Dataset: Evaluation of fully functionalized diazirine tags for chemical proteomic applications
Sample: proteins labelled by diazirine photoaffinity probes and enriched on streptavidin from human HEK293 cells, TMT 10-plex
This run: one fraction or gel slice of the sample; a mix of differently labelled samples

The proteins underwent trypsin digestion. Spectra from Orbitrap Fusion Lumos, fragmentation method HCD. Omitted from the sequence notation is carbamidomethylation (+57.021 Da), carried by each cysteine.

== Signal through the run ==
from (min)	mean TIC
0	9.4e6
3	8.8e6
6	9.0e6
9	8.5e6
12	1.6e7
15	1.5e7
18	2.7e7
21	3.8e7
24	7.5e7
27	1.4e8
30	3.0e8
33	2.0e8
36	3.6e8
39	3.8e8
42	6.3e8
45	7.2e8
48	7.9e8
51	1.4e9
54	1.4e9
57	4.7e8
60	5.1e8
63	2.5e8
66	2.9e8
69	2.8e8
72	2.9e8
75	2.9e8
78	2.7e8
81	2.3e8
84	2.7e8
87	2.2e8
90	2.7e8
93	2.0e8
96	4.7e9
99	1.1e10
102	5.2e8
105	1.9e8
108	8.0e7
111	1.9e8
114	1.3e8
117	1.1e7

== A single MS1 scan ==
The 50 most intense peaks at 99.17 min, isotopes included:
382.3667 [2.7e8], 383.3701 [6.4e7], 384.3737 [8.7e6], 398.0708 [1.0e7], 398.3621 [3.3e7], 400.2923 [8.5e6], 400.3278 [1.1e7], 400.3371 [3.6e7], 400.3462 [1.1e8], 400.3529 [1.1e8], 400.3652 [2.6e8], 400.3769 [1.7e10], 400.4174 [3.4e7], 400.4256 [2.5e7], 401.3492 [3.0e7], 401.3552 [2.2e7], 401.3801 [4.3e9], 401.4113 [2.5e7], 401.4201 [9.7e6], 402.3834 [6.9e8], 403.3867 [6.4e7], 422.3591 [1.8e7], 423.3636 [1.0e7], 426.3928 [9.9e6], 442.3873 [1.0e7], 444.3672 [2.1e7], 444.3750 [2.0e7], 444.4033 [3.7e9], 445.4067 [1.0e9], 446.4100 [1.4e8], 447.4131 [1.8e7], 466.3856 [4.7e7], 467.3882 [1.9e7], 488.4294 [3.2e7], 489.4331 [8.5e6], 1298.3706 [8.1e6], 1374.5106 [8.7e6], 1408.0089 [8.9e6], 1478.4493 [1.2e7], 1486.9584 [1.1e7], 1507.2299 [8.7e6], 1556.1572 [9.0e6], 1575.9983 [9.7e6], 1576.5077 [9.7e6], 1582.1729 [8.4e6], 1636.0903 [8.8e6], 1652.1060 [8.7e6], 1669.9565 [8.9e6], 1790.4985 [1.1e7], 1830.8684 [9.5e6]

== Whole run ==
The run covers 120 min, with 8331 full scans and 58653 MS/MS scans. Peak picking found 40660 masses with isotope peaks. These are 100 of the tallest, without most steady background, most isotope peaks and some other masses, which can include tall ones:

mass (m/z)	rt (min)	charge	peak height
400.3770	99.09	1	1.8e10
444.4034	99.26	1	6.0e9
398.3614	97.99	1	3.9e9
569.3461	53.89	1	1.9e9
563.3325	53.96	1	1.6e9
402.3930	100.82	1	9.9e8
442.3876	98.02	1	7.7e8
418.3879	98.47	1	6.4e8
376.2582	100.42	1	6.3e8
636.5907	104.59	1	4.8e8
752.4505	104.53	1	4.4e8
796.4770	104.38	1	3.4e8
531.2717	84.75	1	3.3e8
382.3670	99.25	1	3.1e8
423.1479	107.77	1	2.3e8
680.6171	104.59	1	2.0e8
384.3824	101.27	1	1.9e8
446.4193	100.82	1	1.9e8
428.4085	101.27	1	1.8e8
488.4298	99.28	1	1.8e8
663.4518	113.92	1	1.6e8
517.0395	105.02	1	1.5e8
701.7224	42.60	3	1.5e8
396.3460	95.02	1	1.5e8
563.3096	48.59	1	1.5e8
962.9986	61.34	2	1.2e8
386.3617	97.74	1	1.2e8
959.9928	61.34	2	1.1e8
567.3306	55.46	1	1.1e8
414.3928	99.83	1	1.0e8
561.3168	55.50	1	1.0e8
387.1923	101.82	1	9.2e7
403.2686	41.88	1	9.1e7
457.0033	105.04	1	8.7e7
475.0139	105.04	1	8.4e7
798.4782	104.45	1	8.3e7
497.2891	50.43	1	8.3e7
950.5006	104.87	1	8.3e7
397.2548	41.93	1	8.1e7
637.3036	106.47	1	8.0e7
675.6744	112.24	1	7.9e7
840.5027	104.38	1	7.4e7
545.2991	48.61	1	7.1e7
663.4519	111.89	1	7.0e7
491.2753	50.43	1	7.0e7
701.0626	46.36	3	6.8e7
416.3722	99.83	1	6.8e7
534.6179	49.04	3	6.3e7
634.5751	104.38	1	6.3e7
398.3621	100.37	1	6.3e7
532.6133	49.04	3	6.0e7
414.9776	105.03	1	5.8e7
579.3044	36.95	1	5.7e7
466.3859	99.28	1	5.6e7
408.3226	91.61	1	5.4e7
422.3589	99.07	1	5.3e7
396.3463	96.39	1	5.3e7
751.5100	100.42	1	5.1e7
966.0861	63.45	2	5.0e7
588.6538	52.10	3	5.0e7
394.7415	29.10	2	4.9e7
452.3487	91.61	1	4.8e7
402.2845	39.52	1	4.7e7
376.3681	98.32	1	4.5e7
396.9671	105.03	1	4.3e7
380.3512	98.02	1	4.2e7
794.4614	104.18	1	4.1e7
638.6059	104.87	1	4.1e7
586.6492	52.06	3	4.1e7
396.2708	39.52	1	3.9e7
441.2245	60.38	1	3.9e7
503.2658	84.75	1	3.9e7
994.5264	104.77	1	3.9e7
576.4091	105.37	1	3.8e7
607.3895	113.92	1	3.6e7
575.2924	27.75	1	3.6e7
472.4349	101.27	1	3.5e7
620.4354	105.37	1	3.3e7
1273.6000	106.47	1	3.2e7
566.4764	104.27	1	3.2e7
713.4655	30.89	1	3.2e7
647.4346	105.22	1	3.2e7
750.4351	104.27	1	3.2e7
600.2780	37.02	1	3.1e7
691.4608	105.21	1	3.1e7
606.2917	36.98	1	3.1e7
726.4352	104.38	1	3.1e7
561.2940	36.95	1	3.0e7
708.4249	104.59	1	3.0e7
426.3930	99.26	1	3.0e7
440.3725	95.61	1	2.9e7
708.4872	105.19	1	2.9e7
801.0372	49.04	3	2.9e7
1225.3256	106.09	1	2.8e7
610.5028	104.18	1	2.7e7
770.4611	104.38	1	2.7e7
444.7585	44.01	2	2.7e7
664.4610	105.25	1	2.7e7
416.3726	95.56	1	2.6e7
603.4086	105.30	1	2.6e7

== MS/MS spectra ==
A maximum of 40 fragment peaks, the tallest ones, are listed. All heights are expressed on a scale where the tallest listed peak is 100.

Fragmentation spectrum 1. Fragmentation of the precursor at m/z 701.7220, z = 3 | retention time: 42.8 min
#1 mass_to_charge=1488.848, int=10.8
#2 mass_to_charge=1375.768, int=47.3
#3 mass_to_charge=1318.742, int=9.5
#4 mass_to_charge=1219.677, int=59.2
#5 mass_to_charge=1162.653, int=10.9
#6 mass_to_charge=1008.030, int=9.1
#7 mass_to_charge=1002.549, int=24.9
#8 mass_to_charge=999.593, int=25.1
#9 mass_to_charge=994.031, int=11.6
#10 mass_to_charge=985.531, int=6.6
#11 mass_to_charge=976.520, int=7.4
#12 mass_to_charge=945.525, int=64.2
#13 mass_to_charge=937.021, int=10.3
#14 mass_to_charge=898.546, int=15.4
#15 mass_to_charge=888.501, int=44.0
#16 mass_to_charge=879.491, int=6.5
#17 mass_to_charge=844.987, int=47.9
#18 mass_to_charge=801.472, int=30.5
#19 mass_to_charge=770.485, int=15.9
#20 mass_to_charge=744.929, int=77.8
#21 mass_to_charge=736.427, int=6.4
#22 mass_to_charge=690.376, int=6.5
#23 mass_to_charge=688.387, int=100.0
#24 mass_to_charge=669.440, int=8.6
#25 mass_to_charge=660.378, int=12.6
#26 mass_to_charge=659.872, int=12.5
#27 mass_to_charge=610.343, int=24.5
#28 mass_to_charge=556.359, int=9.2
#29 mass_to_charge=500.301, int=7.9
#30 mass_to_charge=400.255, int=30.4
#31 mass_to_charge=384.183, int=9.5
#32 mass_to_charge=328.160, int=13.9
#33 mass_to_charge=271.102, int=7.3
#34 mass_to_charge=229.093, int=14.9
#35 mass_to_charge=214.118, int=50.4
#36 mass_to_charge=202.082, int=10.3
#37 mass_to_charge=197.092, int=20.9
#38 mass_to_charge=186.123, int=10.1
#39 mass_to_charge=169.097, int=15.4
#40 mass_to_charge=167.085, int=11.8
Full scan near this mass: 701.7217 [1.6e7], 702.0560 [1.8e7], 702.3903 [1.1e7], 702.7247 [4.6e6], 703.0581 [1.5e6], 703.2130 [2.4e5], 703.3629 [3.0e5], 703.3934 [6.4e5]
Peak identities:
186.12,a2
197.09,b2-NH3
202.08,int NS
214.12,b2
229.09,int NN
328.16,b3
400.26,y4
500.30,y9^2
556.36,y5
610.34,y11^2
659.87,y12^2
660.38,y12^2 isotope
669.44,y6
688.39,y13^2
744.93,y14^2
770.49,y7
801.47,y15^2
844.99,y16^2
879.49,y17-H2O^2
888.50,y17^2
898.55,y8
945.53,y18^2
994.03,y19-NH3^2
999.59,y9
1002.55,y19^2
1162.65,y10
1219.68,y11
1318.74,y12
1375.77,y13
1488.85,y14
Best hit: VNNSSLIGVGYTQTLRPGVK
Chance of being right: 99%
Next best: none found
Source protein: Non-selective voltage-gated ion channel VDAC2 (VDAC2, P45880)

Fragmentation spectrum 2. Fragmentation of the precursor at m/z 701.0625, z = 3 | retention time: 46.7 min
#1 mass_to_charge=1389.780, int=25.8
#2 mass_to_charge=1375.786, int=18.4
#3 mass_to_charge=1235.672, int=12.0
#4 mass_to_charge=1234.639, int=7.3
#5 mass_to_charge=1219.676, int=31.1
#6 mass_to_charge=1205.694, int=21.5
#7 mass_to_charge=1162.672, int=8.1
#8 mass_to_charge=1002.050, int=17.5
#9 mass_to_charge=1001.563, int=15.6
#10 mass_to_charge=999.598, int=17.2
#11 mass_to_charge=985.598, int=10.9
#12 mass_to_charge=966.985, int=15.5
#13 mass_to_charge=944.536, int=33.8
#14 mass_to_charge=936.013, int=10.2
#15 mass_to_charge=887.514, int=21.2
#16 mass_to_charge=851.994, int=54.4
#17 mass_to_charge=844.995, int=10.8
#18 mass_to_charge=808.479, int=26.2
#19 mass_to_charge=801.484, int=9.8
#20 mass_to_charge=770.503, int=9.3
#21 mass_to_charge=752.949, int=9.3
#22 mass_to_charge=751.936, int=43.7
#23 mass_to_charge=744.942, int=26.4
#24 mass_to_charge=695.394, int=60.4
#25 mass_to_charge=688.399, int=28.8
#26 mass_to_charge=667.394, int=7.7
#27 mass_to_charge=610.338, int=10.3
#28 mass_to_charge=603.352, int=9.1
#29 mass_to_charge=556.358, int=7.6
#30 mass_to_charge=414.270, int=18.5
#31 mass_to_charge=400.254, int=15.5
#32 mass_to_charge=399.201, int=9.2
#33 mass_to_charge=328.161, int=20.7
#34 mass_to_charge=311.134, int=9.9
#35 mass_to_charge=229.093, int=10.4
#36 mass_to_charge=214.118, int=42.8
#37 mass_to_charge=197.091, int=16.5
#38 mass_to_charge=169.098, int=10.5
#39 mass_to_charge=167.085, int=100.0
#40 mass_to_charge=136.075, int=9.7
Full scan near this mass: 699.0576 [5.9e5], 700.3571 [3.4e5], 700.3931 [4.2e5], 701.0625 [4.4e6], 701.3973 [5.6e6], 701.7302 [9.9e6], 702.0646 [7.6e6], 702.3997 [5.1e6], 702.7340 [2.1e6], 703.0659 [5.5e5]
Peak identities:
136.08,immonium Y
197.09,b2-NH3
214.12,b2
229.09,int NN
311.13,b3-NH3
328.16,b3
399.20,b4
400.25,y4
556.36,y5
610.34,y11^2
695.39,y13^2
751.94,y14^2
808.48,y15^2
851.99,y16^2
887.51,y17^2
936.01,y18-NH3^2
944.54,y18^2
999.60,y9
1001.56,y19^2
1219.68,y11
1389.78,y13
Best hit: VNNASLIGLGYTQTLRPGVK
Chance of being right: 99%
Next best: none found
Source protein: Non-selective voltage-gated ion channel VDAC3 (VDAC3, Q9Y277)

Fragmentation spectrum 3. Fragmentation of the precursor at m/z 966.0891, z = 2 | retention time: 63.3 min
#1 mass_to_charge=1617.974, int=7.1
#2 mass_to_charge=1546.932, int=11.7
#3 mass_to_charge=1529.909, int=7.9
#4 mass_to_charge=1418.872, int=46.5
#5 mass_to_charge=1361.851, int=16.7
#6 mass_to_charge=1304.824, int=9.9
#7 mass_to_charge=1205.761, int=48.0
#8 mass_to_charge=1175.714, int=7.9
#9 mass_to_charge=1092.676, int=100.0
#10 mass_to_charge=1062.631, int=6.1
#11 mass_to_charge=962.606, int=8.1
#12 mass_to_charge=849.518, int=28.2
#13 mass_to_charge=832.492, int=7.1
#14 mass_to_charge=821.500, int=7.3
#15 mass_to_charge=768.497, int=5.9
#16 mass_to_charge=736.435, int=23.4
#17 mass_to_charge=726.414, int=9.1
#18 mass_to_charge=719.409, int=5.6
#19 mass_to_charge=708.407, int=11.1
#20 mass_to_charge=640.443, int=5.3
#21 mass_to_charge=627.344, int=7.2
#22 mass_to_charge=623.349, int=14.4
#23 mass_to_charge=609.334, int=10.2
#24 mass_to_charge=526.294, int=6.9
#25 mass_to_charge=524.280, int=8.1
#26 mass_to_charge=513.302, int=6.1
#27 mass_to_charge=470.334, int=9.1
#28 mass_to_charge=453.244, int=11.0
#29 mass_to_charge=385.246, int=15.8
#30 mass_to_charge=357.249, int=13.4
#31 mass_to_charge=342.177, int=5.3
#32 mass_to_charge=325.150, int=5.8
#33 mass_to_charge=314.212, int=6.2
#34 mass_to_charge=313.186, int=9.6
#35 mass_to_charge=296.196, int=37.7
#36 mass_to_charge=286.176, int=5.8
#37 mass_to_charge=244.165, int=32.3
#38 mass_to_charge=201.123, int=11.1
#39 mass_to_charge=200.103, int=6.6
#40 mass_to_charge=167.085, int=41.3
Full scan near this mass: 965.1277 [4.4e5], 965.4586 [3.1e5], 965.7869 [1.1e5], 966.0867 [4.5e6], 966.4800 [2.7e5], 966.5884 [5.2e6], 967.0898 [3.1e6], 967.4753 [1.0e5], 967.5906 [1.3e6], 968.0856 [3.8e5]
Peak identities:
200.10,int AQ
201.12,b2
244.17,y2
286.18,int TIA
296.20,b3-H2O
313.19,int IAQ
342.18,int QGGV
357.25,y3
385.25,b4
453.24,int PNIQ
470.33,y4
513.30,b5
524.28,int PNIQA
609.33,b7-H2O
623.35,int PNIQAV
627.34,b7
640.44,y6
708.41,b8-H2O
726.41,b8
768.50,y7
1092.68,y10
1205.76,y11
1304.82,y12
1361.85,y13
1418.87,y14
1529.91,y15-NH3
1546.93,y15
1617.97,y16
Best hit: VTIAQGGVLPNIQAVLLPK
Chance of being right: 99%
Next best: none found
Source protein: Histone H2A type 2-A (H2AC18, Q6FI13) (or a close relative)

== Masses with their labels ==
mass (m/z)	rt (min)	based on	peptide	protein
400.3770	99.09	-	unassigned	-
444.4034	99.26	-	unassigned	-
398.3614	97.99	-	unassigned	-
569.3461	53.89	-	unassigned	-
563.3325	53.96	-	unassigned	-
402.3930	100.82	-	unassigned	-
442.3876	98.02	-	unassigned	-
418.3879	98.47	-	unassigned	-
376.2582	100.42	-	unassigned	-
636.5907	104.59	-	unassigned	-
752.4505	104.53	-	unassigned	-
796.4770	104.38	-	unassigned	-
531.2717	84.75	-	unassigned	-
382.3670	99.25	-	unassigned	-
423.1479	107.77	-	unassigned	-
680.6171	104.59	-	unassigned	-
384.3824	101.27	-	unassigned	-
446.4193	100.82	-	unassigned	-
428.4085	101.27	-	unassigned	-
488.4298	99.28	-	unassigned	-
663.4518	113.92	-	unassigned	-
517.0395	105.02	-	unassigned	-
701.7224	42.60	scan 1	VNNSSLIGVGYTQTLRPGVK	VDAC2
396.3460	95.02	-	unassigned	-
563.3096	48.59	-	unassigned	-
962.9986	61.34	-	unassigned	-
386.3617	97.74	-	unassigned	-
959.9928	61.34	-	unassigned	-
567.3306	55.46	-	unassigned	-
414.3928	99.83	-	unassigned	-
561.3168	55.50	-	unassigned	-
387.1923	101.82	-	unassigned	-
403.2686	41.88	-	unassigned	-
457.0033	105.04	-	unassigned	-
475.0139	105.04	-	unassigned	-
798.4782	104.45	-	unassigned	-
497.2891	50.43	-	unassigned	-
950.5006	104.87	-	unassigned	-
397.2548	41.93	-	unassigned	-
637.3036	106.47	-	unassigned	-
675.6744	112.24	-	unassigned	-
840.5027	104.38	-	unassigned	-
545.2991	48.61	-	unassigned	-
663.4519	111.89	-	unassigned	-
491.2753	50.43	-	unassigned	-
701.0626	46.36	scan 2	VNNASLIGLGYTQTLRPGVK	VDAC3
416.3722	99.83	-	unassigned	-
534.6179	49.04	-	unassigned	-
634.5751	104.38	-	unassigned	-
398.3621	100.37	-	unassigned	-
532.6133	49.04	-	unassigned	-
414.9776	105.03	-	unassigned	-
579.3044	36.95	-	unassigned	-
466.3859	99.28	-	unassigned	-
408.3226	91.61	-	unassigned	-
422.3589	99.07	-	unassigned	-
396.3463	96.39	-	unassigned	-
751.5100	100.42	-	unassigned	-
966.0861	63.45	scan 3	VTIAQGGVLPNIQAVLLPK	H2AC18 (or a close relative)
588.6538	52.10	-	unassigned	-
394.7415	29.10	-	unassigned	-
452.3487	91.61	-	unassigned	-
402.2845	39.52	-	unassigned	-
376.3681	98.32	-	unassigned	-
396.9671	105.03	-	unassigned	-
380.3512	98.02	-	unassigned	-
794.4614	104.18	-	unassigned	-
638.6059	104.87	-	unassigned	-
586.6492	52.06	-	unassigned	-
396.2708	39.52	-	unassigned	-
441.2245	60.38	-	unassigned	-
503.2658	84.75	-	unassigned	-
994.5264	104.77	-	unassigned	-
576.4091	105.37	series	likely an ethoxylated polymer, in a series 44.026 Da apart in neutral mass	-
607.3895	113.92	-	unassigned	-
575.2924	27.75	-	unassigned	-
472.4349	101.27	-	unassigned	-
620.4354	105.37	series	likely an ethoxylated polymer, in a series 44.026 Da apart in neutral mass	-
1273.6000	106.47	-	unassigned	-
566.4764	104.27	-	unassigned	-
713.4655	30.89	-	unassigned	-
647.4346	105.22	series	likely an ethoxylated polymer, in a series 44.026 Da apart in neutral mass	-
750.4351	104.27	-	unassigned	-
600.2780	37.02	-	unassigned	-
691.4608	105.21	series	likely an ethoxylated polymer, in a series 44.026 Da apart in neutral mass	-
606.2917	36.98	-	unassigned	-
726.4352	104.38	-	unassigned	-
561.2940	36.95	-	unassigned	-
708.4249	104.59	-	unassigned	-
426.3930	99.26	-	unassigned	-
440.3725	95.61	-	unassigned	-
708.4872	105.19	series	likely an ethoxylated polymer, in a series 44.026 Da apart in neutral mass	-
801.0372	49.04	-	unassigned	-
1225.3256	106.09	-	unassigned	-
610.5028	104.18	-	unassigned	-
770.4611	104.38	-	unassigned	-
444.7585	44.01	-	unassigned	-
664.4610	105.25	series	likely an ethoxylated polymer, in a series 44.026 Da apart in neutral mass	-
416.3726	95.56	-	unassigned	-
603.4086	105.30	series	likely an ethoxylated polymer, in a series 44.026 Da apart in neutral mass	-

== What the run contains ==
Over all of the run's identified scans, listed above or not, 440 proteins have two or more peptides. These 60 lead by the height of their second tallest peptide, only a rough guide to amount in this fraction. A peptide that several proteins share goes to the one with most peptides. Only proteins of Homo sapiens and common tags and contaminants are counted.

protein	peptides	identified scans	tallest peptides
Histone H2A type 2-A (H2AC18, Q6FI13) (or a close relative)	6	36	4.5e8 5.0e7 1.1e7
ADP/ATP translocase 2 (SLC25A5, P05141)	34	86	6.2e7 2.1e7 8.0e6
Actin, cytoplasmic 2 (ACTG1, P63261) (or a close relative)	17	68	1.4e7 1.4e7 1.1e7
Non-selective voltage-gated ion channel VDAC1 (VDAC1, P21796)	21	37	1.9e8 1.4e7 1.3e7
Tubulin beta chain (TUBB, P07437)	12	31	1.3e7 1.2e7 1.6e6
Histone H3.2 (H3C15, Q71DI3)	11	18	5.0e7 1.2e7 6.5e5
Tubulin alpha-1B chain (TUBA1B, P68363) (or a close relative)	8	11	1.1e7 8.8e6 1.3e6
Calnexin (CANX, P27824)	8	16	1.1e7 7.5e6 4.7e5
Heterogeneous nuclear ribonucleoprotein M (HNRNPM, P52272)	7	30	1.5e7 6.7e6 8.4e5
Non-selective voltage-gated ion channel VDAC2 (VDAC2, P45880)	26	36	1.5e8 6.6e6 4.1e6
Mitochondrial dicarboxylate carrier (SLC25A10, Q9UBX3)	10	14	7.5e6 6.2e6 1.3e6
60 kDa heat shock protein, mitochondrial (HSPD1, P10809)	8	9	2.3e7 5.6e6 5.0e6
Histone H4 (H4C1, P62805)	12	22	6.7e6 5.2e6 2.4e6
Heterogeneous nuclear ribonucleoprotein A/B (HNRNPAB, Q99729)	9	15	2.2e7 5.1e6 5.0e6
Transmembrane protein 33 (TMEM33, P57088)	5	5	5.1e6 4.8e6 1.0e6
Vimentin (VIM, P08670)	13	16	8.0e6 4.5e6 1.5e6
Mitochondrial carrier homolog 2 (MTCH2, Q9Y6C9)	12	14	1.1e7 4.3e6 1.9e6
Prohibitin-2 (PHB2, Q99623)	8	11	1.9e7 4.3e6 2.9e6
Cytochrome b5 type B (CYB5B, O43169)	5	6	6.8e6 4.1e6 1.1e6
Delta(14)-sterol reductase LBR (LBR, Q14739)	5	9	1.2e7 3.9e6 1.5e6
Glutathione S-transferase P (GSTP1, P09211)	3	4	9.7e6 3.9e6 1.2e5
ER lumen protein-retaining receptor 1 (KDELR1, P24390)	5	32	5.2e6 3.6e6 1.1e6
Elongation factor 1-alpha 1 (EEF1A1, P68104) (or a close relative)	14	34	4.9e6 3.5e6 1.6e6
CAAX prenyl protease 1 homolog (ZMPSTE24, O75844)	4	15	1.4e7 3.5e6 8.6e4
Derlin-1 (DERL1, Q9BUN8)	4	10	5.6e6 3.5e6 2.6e6
ER lumen protein-retaining receptor 2 (KDELR2, P33947)	7	14	7.5e6 3.4e6 1.4e6
ATP synthase peripheral stalk subunit b, mitochondrial (ATP5PB, P24539)	9	20	1.7e7 3.3e6 3.2e6
Heat shock protein HSP 90-beta (HSP90AB1, P08238)	10	17	5.5e6 3.2e6 2.5e6
Heparan sulfate 2-O-sulfotransferase 1 (HS2ST1, Q7LGA3)	4	5	5.8e6 3.1e6 2.3e6
Phosphatidylinositol-3-phosphatase SAC1 (SACM1L, Q9NTJ5)	6	7	3.1e6 3.0e6 2.5e6
Spliceosome RNA helicase DDX39B (DDX39B, Q13838) (or a close relative)	4	5	5.9e6 2.9e6 8.4e5
Polypyrimidine tract-binding protein 1 (PTBP1, P26599)	9	16	3.1e6 2.6e6 2.3e6
Exportin-2 (CSE1L, P55060)	7	9	3.1e6 2.6e6 4.7e5
Aldehyde dehydrogenase family 3 member A2 (ALDH3A2, P51648)	6	8	3.9e6 2.6e6 2.4e6
Protein-S-isoprenylcysteine O-methyltransferase (ICMT, O60725)	4	8	1.1e7 2.6e6 1.5e6
GTP-binding nuclear protein Ran (RAN, P62826)	5	10	1.8e7 2.5e6 9.9e5
Solute carrier family 25 member 3 (SLC25A3, Q00325)	16	29	3.4e6 2.4e6 1.7e6
Non-selective voltage-gated ion channel VDAC3 (VDAC3, Q9Y277)	11	16	6.8e7 2.4e6 2.1e6
Heat shock protein HSP 90-alpha (HSP90AA1, P07900)	5	10	7.8e6 2.3e6 1.5e6
3-beta-hydroxysteroid-Delta(8),Delta(7)-isomerase (EBP, Q15125)	3	4	3.6e6 2.2e6 3.1e5
Heterogeneous nuclear ribonucleoprotein K (HNRNPK, P61978)	6	9	2.1e7 2.1e6 1.7e6
Ceroid-lipofuscinosis neuronal protein 6 (CLN6, Q9NWW5)	4	5	2.3e6 2.0e6 1.2e6
ATP-dependent RNA helicase A (DHX9, Q08211)	10	17	3.0e6 1.9e6 1.8e6
Reticulon-4 (RTN4, Q9NQC3)	3	6	7.2e6 1.9e6 5.8e5
Heterogeneous nuclear ribonucleoproteins C1/C2 (HNRNPC, P07910)	5	5	3.8e6 1.9e6 3.7e5
Inactive hydroxysteroid dehydrogenase-like protein 1 (HSDL1, Q3SXM5)	6	7	2.5e6 1.8e6 6.7e5
Trypsin (P00761, Sus scrofa), a common contaminant	4	7	5.0e6 1.8e6 1.5e6
Inosine-5'-monophosphate dehydrogenase 2 (IMPDH2, P12268)	2	2	2.0e6 1.8e6
Lamina-associated polypeptide 2, isoforms beta/gamma (TMPO, P42167)	10	14	9.7e6 1.7e6 1.2e6
L-lactate dehydrogenase A chain (LDHA, P00338)	8	10	3.0e6 1.7e6 1.1e6
Protein FAM162A (FAM162A, Q96A26)	4	6	1.8e6 1.7e6 1.1e6
Large ribosomal subunit protein eL8 (RPL7A, P62424)	3	3	4.8e6 1.7e6 7.3e5
Streptavidin (P22629, Streptomyces avidinii), a common contaminant	7	11	1.7e6 1.6e6 1.3e6
Signal recognition particle receptor subunit beta (SRPRB, Q9Y5M8)	4	4	1.7e6 1.6e6 2.5e5
Translocation protein SEC63 homolog (SEC63, Q9UGP8)	3	4	2.9e6 1.6e6 4.2e5
HIG1 domain family member 1A, mitochondrial (HIGD1A, Q9Y241)	5	13	3.7e6 1.5e6 7.6e5
Histone H2B type 1-H (H2BC9, Q93079) (or a close relative)	8	12	5.4e6 1.5e6 8.6e5
Delta(3,5)-Delta(2,4)-dienoyl-CoA isomerase, mitochondrial (ECH1, Q13011)	5	10	6.2e6 1.5e6 7.3e5
ADP-ribosylation factor 1 (ARF1, P84077) (or a close relative)	4	8	5.4e6 1.5e6 1.1e6
Transmembrane protein 126A (TMEM126A, Q9H061)	4	8	3.0e6 1.5e6 0